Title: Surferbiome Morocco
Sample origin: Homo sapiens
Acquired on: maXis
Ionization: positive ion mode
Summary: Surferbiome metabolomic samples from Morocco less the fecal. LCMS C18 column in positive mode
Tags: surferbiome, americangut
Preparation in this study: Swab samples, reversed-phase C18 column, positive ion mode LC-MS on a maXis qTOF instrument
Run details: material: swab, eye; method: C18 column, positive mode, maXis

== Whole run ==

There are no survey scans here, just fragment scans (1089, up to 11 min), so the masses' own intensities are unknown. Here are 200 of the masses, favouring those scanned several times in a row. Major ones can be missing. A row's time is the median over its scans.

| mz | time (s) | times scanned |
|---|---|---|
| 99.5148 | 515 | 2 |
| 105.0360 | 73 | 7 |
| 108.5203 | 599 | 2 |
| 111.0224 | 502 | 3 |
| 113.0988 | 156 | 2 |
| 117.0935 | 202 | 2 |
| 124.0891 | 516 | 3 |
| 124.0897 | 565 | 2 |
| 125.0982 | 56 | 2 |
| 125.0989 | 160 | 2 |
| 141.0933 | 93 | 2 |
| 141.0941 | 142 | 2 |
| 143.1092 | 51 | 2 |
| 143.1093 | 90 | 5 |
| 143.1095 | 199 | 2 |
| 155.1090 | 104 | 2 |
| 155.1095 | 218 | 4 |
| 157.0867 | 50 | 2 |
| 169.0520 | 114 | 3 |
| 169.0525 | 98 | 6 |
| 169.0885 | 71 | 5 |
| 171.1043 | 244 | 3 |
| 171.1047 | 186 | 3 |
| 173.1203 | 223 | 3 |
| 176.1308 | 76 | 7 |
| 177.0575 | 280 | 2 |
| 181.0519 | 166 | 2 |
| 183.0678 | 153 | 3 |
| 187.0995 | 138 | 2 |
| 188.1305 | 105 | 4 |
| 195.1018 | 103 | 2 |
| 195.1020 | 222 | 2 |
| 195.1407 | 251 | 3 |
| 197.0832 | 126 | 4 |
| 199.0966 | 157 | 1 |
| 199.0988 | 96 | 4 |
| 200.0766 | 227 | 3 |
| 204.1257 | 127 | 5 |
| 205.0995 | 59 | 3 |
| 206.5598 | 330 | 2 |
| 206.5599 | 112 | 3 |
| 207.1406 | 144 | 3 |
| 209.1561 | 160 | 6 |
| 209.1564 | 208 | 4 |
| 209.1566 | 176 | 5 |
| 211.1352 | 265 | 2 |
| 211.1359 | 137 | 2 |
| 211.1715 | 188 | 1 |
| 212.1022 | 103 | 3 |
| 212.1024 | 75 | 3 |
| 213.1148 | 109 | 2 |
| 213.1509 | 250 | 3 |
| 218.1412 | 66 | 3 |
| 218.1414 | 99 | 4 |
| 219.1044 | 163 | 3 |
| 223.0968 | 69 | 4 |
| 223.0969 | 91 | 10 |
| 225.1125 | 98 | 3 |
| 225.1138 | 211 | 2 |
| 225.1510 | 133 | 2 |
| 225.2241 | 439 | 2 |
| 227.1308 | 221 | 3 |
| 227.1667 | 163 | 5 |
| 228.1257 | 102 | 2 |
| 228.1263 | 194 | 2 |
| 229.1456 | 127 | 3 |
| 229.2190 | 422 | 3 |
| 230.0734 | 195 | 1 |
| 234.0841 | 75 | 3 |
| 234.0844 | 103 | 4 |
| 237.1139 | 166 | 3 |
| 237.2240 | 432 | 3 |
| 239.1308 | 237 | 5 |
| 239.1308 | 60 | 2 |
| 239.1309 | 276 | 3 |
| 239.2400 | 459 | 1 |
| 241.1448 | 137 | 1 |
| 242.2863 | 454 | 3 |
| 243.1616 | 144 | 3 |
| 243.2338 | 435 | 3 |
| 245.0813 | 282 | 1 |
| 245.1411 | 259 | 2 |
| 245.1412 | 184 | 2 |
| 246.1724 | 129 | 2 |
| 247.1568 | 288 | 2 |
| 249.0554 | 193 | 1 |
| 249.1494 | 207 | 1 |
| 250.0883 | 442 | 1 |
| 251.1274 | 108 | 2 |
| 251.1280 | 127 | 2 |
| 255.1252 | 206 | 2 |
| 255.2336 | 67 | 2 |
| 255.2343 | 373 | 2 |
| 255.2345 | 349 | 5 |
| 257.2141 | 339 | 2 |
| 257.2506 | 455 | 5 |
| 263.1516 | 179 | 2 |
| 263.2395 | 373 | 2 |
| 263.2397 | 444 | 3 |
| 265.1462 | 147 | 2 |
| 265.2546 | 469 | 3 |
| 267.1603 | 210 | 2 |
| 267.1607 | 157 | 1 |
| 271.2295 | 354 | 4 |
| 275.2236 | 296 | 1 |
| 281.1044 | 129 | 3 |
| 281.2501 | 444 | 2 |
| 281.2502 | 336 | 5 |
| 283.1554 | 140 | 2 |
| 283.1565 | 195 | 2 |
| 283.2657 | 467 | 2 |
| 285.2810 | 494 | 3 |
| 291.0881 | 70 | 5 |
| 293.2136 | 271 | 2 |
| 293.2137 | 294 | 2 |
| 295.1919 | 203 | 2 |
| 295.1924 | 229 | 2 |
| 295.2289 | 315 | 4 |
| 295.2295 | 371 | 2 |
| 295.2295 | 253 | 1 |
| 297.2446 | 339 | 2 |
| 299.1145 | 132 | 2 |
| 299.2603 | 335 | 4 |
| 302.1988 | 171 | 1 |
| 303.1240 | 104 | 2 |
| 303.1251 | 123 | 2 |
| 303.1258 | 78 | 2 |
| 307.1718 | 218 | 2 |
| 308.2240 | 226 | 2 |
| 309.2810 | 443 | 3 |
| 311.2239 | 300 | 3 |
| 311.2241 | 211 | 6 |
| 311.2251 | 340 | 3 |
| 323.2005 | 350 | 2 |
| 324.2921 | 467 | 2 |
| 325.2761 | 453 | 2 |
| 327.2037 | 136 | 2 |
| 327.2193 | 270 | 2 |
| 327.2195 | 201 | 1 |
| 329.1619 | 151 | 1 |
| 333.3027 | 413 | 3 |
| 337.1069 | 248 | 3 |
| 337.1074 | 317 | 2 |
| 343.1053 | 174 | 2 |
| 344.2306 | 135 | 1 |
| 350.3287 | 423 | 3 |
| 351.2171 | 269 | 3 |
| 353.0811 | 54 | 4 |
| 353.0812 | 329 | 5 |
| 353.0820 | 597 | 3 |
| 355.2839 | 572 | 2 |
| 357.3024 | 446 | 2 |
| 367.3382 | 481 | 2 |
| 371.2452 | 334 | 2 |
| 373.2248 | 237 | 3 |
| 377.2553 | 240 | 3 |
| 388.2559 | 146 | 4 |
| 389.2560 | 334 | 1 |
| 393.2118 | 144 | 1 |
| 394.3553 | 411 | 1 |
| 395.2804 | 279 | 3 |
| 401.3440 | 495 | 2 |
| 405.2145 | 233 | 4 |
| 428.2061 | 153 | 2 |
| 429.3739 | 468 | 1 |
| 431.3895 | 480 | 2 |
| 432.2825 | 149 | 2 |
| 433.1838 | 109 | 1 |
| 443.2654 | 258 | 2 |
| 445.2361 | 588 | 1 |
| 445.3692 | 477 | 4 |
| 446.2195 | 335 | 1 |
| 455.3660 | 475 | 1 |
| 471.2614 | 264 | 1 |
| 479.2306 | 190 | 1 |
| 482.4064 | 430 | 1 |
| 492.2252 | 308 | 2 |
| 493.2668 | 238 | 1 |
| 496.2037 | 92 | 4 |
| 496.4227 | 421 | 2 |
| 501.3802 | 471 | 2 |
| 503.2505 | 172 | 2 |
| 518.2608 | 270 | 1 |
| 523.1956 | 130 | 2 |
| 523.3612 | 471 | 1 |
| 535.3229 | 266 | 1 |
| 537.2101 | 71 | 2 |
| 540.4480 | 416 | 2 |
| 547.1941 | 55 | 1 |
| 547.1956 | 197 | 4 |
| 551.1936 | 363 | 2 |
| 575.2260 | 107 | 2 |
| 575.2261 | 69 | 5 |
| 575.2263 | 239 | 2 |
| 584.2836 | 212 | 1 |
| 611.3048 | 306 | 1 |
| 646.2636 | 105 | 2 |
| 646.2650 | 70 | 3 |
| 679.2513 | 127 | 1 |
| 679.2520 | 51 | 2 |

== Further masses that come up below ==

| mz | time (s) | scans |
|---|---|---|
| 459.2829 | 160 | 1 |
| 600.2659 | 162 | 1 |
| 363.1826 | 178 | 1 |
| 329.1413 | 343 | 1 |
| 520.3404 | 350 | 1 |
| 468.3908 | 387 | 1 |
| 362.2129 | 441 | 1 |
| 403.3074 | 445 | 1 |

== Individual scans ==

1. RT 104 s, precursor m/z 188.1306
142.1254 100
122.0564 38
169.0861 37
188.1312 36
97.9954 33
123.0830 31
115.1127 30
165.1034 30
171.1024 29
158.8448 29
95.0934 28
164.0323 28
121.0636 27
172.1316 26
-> Neutral losses: CH2O2 to 142.1254. C9H18NO3+; most likely C9H17NO3 as [M+H]+. No structure assigned.

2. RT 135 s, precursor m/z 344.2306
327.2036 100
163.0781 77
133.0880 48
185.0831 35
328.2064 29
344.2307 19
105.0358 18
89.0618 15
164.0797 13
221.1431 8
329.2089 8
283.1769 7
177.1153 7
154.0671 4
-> Best structure, with high confidence: heptaethylene glycol, OCCOCCOCCOCCOCCOCCOCCO (C14H30O8, [M+NH4]+). Likely class: Organooxygen compounds.
Ranked candidates for C14H30O8 [M+NH4]+: heptaethylene glycol, OCCOCCOCCOCCOCCOCCOCCO 90% | not listed 10%

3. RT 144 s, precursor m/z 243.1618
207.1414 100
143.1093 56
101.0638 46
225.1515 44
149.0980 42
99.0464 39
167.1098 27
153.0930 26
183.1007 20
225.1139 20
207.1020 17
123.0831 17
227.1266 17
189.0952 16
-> C13H23O4+; most likely C13H22O4 as [M+H]+. No structure assigned.

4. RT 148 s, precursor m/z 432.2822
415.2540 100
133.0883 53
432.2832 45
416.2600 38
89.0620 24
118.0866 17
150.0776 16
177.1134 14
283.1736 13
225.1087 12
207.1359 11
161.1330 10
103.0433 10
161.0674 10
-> Neutral losses: NH3 to 415.2540. [M+NH4]+ of C18H38O10, probably Nonaethylene glycol, OCCOCCOCCOCCOCCOCCOCCOCCOCCO. Likely class: Organooxygen compounds. This scan alone may not settle the call.
Ranked candidates for C18H38O10 [M+NH4]+: Nonaethylene glycol, OCCOCCOCCOCCOCCOCCOCCOCCOCCO 77% | not listed 23%

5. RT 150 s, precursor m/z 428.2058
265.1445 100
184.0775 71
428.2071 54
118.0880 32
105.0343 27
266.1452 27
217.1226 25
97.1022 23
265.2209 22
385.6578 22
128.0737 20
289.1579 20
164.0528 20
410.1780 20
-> A weak lead: LPC 9:1;O2, C17H34NO9P, [M+H]+. This scan alone may not settle the call.

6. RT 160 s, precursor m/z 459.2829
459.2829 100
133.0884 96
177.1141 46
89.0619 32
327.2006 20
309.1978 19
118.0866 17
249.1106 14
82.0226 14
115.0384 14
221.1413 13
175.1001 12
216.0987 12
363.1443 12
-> [M+H]+ of C20H42O11, probably decaethylene glycol, OCCOCCOCCOCCOCCOCCOCCOCCOCCOCCO.

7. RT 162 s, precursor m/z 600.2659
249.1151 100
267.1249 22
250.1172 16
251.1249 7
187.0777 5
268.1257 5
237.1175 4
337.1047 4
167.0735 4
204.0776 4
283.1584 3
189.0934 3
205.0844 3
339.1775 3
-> C28H38O13, [M+NH4]+: Lyoniresinol 9'-glucoside or an isomer (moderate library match). O1C(CO)C(O)C(O)C(O)C1OCC1C(CO)Cc2cc(OC)c(O)c(OC)c2C1c1cc(OC)c(O)c(OC)c1 The spectrum does not separate it from COc1cc(C2c3cc(OC)c(OC4OC(CO)C(O)C(O)C4O)c(OC)c3CC(CO)C2CO)cc(OC)c1O. Belongs to Lignan glycosides.

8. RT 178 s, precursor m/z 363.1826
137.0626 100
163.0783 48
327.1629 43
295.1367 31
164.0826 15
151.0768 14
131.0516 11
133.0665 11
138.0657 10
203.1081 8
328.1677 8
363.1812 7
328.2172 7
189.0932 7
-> Neutral losses: 2 H2O to 327.1629. [M+H]+ of C20H26O6, probably Secoisolariciresinol, COc1cc(CC(CO)C(CO)Cc2ccc(O)c(OC)c2)ccc1O. Likely class: Dibenzylbutane lignans.
Ranked candidates for C20H26O6 [M+H]+: Secoisolariciresinol, COc1cc(CC(CO)C(CO)Cc2ccc(O)c(OC)c2)ccc1O 86% | not listed 14%

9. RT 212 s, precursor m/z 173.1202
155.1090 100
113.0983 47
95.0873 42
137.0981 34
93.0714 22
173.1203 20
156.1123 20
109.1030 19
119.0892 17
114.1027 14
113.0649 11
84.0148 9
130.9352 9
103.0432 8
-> C9H17O3+; most likely C9H16O3 as [M+H]+. No structure assigned.
Ranked candidates for C9H16O3 [M+H]+: 4-oxononanoic acid, CCCCCC(=O)CCC(=O)O 19% | 6-(2-hydroxybutyl)oxan-2-one, CCC(O)CC1CCCC(=O)O1 6% | not listed 75%

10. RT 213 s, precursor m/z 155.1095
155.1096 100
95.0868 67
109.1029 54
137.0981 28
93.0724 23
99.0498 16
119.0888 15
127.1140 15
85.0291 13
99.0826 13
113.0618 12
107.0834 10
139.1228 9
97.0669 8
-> Comes out with scan 9, and the two masses fit one molecule, C9H16O3, as [M+H]+ there and [M+H-H2O]+ here. The ion is then C9H15O2+.
Ranked candidates for C9H14O2 [M+H]+: 5-pent-1-enyloxolan-2-one, CCCC=CC1CCC(=O)O1 7% | 5-(3-methylbut-1-enyl)oxolan-2-one, CC(C)C=CC1CCC(=O)O1 4% | not listed 89%

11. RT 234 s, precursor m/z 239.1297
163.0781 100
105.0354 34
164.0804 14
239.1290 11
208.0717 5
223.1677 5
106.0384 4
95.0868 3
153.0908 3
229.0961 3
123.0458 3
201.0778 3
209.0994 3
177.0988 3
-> C13H19O4+; most likely C13H18O4 as [M+H]+. No structure assigned. Likely class: Benzene and substituted derivatives.
Ranked candidates for C13H18O4 [M+H]+: 1-(2-hydroxypropoxy)propan-2-yl benzoate, CC(O)COCC(C)OC(=O)c1ccccc1 19% | 1-(1-hydroxypropan-2-yloxy)propan-2-yl benzoate, CC(CO)OCC(C)OC(=O)c1ccccc1 9% | 2-(2-hydroxypropoxy)propyl benzoate, CC(O)COC(C)COC(=O)c1ccccc1 8% | 3-(3-hydroxypropoxy)propyl benzoate, O=C(OCCCOCCCO)c1ccccc1 6% | 2-(1-hydroxypropan-2-yloxy)propyl benzoate, CC(CO)OC(C)COC(=O)c1ccccc1 4% | not listed 54%

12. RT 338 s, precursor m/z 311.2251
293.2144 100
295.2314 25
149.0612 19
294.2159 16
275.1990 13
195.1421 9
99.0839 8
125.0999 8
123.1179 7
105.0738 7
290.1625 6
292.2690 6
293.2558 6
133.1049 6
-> C18H31O4+; most likely C18H30O4 as [M+H]+. No structure assigned.

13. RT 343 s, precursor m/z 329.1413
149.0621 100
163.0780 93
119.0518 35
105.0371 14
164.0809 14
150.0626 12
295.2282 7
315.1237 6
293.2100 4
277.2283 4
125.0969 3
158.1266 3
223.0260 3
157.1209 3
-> [M+H]+ of C19H20O5; best candidate, uncertain: 2-(2-benzoyloxyethoxy)ethyl 4-methylbenzoate, Cc1ccc(C(=O)OCCOCCOC(=O)c2ccccc2)cc1. Likely class: Benzene and substituted derivatives.
Ranked candidates for C19H20O5 [M+H]+: 2-(2-benzoyloxyethoxy)ethyl 4-methylbenzoate, Cc1ccc(C(=O)OCCOCCOC(=O)c2ccccc2)cc1 59% | not listed 41%

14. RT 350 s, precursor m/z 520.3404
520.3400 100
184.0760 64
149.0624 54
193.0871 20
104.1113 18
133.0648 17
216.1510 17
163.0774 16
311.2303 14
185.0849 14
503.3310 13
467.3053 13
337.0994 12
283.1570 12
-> A weak lead: LPC 18:2, C26H50NO7P, [M+H]+. This scan alone may not settle the call.

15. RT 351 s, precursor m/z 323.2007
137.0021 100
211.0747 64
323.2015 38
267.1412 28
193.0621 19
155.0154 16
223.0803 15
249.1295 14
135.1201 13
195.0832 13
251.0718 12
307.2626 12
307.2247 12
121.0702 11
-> [M+H]+ of C15H31O5P; best candidate, uncertain: butyl 3-dibutoxyphosphorylpropanoate, CCCCOC(=O)CCP(=O)(OCCCC)OCCCC. Likely class: Organic phosphonic acids and derivatives. This scan alone may not settle the call.
Ranked candidates for C15H31O5P [M+H]+: butyl 3-dibutoxyphosphorylpropanoate, CCCCOC(=O)CCP(=O)(OCCCC)OCCCC 68% | not listed 32%

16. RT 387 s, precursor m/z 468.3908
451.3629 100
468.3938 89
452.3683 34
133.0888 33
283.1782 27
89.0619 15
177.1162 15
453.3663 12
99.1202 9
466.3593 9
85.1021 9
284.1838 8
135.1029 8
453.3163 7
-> Neutral losses: NH3 to 451.3629. Tentatively Hexaethylene glycol monododecyl ether, CCCCCCCCCCCCOCCOCCOCCOCCOCCOCCO or a related isomer (C24H50O7, [M+NH4]+). Likely class: Organooxygen compounds.

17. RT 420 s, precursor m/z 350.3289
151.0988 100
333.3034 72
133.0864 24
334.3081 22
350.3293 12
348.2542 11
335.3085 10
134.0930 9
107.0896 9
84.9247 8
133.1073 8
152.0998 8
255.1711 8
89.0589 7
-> Neutral losses: NH3 to 333.3034. Tentatively 2-[2-(2-tridecoxyethoxy)ethoxy]ethanol, CCCCCCCCCCCCCOCCOCCOCCO or a related isomer (C19H40O4, [M+NH4]+).

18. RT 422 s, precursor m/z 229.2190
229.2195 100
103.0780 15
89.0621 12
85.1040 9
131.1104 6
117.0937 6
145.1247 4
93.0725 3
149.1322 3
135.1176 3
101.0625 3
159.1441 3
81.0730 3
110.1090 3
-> C14H29O2+; most likely C14H28O2 as [M+H]+. No structure assigned.

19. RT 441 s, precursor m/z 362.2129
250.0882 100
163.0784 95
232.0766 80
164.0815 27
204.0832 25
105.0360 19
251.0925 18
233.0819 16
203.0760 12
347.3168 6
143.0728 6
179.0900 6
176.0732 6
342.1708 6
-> Octocrylene, CCCCC(CC)COC(=O)C(C#N)=C(c1ccccc1)c1ccccc1 or a close isomer (C24H27NO2, [M+H]+). Likely class: Benzene and substituted derivatives.
Ranked candidates for C24H27NO2 [M+H]+: Octocrylene, CCCCC(CC)COC(=O)C(C#N)=C(c1ccccc1)c1ccccc1 28% | octan-2-yl 2-cyano-3,3-diphenylprop-2-enoate, CCCCCCC(C)OC(=O)C(C#N)=C(c1ccccc1)c1ccccc1 4% | not listed 68%

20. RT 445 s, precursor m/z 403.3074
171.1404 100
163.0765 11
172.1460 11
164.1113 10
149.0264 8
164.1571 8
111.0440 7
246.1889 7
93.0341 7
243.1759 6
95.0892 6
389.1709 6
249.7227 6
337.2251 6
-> Tentatively Triethylene glycol bis(2-ethylhexanoate), CCCCC(CC)C(=O)OCCOCCOCCOC(=O)C(CC)CCCC or a related isomer (C22H42O6, [M+H]+).
Ranked candidates for C22H42O6 [M+H]+: Triethylene glycol bis(2-ethylhexanoate), CCCCC(CC)C(=O)OCCOCCOCCOC(=O)C(CC)CCCC 16% | not listed 84%

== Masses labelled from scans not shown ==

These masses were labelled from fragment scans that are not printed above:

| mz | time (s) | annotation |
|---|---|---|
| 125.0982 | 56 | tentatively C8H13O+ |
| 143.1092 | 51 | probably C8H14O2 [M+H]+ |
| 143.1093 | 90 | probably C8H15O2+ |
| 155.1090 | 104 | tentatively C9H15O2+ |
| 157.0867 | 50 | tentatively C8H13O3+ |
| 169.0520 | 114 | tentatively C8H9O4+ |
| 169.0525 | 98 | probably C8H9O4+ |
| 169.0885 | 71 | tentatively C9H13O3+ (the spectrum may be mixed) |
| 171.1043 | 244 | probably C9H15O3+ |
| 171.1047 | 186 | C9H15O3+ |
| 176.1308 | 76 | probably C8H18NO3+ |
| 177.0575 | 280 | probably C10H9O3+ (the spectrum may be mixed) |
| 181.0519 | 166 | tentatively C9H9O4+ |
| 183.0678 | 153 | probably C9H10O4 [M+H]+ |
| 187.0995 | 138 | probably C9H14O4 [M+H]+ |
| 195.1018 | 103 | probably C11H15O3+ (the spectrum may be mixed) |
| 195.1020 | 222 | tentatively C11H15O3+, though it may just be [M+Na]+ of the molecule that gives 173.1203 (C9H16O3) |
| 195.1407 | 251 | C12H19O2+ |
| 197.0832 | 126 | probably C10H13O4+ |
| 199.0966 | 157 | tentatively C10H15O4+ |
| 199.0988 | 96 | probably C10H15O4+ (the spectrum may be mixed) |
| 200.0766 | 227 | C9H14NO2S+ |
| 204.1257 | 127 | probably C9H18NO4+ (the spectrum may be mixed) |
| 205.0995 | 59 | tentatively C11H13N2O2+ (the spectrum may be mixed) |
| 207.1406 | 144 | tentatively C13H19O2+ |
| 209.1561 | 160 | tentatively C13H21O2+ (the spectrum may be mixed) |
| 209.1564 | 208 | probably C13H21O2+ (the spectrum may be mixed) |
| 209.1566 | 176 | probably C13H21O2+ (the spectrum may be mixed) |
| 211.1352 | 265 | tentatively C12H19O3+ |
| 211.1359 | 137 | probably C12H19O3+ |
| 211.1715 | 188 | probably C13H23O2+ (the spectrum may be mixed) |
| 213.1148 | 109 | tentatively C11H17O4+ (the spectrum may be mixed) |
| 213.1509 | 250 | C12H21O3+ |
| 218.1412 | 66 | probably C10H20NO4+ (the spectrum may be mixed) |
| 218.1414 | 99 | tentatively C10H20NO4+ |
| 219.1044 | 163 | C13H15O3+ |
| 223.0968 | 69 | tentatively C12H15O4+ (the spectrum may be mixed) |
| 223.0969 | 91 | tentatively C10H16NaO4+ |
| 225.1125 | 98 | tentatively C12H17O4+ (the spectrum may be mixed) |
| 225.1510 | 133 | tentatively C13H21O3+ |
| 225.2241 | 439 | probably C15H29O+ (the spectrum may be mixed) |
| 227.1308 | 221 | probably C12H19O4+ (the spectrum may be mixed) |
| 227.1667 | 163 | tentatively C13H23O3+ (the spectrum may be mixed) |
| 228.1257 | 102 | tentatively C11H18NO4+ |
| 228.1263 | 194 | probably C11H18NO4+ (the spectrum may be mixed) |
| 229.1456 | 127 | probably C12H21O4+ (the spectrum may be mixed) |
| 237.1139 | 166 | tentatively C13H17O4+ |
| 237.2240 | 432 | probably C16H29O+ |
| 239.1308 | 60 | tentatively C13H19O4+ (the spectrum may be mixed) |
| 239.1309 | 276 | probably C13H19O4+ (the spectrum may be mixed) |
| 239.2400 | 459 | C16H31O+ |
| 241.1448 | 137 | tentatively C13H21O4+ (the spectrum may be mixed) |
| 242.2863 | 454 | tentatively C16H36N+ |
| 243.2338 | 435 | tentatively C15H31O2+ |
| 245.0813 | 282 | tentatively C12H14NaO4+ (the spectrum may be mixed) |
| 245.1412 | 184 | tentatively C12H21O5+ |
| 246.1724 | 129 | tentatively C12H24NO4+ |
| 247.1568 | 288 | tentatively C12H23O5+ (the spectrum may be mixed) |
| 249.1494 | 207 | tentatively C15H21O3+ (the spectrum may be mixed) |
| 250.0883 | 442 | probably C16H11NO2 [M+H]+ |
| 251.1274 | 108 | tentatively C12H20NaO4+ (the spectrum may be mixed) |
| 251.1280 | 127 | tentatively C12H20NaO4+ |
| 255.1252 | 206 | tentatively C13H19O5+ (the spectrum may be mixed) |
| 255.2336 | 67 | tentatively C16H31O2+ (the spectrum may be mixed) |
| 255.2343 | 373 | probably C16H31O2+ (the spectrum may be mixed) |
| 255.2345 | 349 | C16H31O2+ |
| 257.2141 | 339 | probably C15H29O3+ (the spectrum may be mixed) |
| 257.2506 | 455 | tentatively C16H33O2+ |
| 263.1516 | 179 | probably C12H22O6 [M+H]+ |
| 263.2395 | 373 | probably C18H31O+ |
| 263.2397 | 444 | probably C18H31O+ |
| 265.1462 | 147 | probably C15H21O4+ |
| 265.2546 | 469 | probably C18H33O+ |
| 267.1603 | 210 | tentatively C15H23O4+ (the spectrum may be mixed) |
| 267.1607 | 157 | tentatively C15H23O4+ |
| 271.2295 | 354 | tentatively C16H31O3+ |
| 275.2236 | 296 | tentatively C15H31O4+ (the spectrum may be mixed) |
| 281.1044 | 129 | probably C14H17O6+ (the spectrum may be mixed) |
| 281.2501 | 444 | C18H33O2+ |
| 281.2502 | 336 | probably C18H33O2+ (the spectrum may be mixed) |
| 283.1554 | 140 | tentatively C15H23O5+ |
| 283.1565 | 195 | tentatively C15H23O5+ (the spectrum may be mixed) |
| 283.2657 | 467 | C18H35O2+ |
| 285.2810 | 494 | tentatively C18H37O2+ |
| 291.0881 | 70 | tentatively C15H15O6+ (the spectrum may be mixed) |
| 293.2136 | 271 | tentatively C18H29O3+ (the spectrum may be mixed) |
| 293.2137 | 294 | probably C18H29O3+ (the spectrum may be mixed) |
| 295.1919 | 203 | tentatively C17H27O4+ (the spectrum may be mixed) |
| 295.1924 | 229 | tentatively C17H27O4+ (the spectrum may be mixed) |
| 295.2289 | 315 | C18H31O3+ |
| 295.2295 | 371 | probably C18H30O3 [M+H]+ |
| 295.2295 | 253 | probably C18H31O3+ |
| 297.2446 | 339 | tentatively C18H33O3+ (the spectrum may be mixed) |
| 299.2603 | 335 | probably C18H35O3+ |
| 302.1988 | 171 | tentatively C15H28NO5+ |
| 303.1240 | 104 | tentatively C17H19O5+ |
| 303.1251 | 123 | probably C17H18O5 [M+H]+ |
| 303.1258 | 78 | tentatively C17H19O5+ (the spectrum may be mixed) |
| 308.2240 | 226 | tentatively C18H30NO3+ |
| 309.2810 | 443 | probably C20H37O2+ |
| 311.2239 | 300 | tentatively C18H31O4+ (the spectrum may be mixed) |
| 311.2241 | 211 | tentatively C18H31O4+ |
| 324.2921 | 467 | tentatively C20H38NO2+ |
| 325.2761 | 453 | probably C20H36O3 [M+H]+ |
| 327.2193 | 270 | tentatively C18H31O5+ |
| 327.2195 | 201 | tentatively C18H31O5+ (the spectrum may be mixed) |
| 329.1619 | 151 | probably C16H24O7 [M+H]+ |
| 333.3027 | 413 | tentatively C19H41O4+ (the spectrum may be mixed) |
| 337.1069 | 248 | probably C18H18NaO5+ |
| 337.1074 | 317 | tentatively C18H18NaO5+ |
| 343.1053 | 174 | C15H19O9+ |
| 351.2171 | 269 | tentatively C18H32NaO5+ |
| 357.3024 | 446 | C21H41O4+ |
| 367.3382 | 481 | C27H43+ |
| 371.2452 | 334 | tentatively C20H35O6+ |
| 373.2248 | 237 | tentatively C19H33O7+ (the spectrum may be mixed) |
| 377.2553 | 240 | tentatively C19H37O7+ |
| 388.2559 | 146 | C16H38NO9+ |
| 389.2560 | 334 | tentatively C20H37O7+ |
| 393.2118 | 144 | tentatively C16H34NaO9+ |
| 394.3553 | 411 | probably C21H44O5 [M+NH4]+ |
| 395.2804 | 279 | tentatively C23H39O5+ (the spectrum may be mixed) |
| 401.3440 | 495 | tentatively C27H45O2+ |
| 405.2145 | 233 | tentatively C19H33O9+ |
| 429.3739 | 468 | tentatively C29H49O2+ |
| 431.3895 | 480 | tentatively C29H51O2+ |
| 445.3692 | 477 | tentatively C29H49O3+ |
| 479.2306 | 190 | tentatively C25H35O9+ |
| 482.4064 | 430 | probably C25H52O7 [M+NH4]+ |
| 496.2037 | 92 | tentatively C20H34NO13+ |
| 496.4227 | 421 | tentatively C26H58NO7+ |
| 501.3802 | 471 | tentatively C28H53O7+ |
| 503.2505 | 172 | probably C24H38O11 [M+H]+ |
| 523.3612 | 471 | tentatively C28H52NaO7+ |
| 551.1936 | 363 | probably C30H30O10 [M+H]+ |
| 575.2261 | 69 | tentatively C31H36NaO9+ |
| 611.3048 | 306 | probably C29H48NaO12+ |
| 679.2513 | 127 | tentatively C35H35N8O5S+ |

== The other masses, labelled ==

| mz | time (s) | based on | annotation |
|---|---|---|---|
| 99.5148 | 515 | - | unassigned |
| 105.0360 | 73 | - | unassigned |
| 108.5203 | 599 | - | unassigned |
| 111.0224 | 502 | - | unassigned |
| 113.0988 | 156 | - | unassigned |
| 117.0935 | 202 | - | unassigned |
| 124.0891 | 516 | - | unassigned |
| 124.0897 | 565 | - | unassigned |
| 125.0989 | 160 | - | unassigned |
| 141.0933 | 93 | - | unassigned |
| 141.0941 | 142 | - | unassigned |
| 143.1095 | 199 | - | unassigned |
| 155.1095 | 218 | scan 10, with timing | probably [M+H-H2O]+ of the molecule that gives 173.1203 (C9H16O3) |
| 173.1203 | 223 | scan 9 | probably C9H16O3 [M+H]+ |
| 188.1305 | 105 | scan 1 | probably C9H17NO3 [M+H]+ |
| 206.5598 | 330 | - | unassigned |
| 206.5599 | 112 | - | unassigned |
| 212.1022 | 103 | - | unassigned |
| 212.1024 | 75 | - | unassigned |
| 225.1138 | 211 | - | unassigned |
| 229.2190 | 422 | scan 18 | probably C14H28O2 [M+H]+ |
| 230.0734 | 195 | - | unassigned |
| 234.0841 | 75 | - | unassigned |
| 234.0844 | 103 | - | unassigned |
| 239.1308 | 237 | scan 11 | probably C13H18O4 [M+H]+ |
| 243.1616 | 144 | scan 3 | probably C13H22O4 [M+H]+ |
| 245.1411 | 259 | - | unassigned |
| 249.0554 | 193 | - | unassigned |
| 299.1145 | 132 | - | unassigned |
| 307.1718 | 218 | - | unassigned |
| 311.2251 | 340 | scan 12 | probably C18H30O4 [M+H]+ |
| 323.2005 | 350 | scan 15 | tentatively butyl 3-dibutoxyphosphorylpropanoate, C15H31O5P [M+H]+, usually a lab contaminant |
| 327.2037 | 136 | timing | probably [M+H]+ of the molecule that gives 344.2306 (heptaethylene glycol), usually a lab contaminant |
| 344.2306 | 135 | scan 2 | heptaethylene glycol, C14H30O8 [M+NH4]+, usually a lab contaminant |
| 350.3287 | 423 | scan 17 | tentatively 2-[2-(2-tridecoxyethoxy)ethoxy]ethanol or an isomer, C19H40O4 [M+NH4]+, usually a lab contaminant |
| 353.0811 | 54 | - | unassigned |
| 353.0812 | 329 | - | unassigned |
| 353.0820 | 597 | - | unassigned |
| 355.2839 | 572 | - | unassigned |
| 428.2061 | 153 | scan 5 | tentatively LPC 9:1;O2, C17H34NO9P [M+H]+ |
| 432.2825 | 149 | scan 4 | likely Nonaethylene glycol, C18H38O10 [M+NH4]+, usually a lab contaminant |
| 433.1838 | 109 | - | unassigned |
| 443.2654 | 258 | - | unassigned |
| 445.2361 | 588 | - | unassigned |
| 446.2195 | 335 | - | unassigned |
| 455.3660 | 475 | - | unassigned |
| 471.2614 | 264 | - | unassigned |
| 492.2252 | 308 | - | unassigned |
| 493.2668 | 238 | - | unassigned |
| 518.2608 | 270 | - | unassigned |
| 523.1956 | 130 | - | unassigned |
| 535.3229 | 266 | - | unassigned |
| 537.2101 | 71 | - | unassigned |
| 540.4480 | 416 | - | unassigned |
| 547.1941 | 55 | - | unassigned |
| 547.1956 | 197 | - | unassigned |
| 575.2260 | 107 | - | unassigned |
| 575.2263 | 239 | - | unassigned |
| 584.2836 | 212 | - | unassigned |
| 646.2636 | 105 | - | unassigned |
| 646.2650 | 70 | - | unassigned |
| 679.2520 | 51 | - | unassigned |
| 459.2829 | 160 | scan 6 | likely decaethylene glycol, C20H42O11 [M+H]+, usually a lab contaminant |
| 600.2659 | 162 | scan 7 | tentatively Lyoniresinol 9'-glucoside or an isomer, C28H38O13 [M+NH4]+ |
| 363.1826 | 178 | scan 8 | likely Secoisolariciresinol, C20H26O6 [M+H]+ |
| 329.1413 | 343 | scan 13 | tentatively 2-(2-benzoyloxyethoxy)ethyl 4-methylbenzoate, C19H20O5 [M+H]+, usually a lab contaminant |
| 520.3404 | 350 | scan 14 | tentatively LPC 18:2, C26H50NO7P [M+H]+ |
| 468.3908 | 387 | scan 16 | tentatively Hexaethylene glycol monododecyl ether or an isomer, C24H50O7 [M+NH4]+, usually a lab contaminant |
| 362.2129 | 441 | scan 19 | Octocrylene or an isomer, C24H27NO2 [M+H]+, usually a lab contaminant |
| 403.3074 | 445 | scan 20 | tentatively Triethylene glycol bis(2-ethylhexanoate) or an isomer, C22H42O6 [M+H]+, usually a lab contaminant |

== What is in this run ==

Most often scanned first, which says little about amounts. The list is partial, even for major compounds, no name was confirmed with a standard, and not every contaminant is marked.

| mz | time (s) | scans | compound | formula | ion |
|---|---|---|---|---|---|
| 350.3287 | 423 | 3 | tentatively 2-[2-(2-tridecoxyethoxy)ethoxy]ethanol or an isomer, usually a lab contaminant | C19H40O4 | [M+NH4]+ |
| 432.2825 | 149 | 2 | likely Nonaethylene glycol, usually a lab contaminant | C18H38O10 | [M+NH4]+ |
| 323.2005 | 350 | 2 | tentatively butyl 3-dibutoxyphosphorylpropanoate, usually a lab contaminant | C15H31O5P | [M+H]+ |
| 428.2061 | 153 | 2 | tentatively LPC 9:1;O2 | C17H34NO9P | [M+H]+ |
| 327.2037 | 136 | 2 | heptaethylene glycol, usually a lab contaminant | C14H30O8 | probably [M+H]+ |
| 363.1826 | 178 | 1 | likely Secoisolariciresinol | C20H26O6 | [M+H]+ |
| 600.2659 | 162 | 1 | tentatively Lyoniresinol 9'-glucoside or an isomer | C28H38O13 | [M+NH4]+ |
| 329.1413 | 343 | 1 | tentatively 2-(2-benzoyloxyethoxy)ethyl 4-methylbenzoate, usually a lab contaminant | C19H20O5 | [M+H]+ |
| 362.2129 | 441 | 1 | Octocrylene or an isomer, usually a lab contaminant | C24H27NO2 | [M+H]+ |
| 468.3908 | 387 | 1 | tentatively Hexaethylene glycol monododecyl ether or an isomer, usually a lab contaminant | C24H50O7 | [M+NH4]+ |
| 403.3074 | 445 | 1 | tentatively Triethylene glycol bis(2-ethylhexanoate) or an isomer, usually a lab contaminant | C22H42O6 | [M+H]+ |
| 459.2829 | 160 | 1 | likely decaethylene glycol, usually a lab contaminant | C20H42O11 | [M+H]+ |
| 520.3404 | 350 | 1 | tentatively LPC 18:2 | C26H50NO7P | [M+H]+ |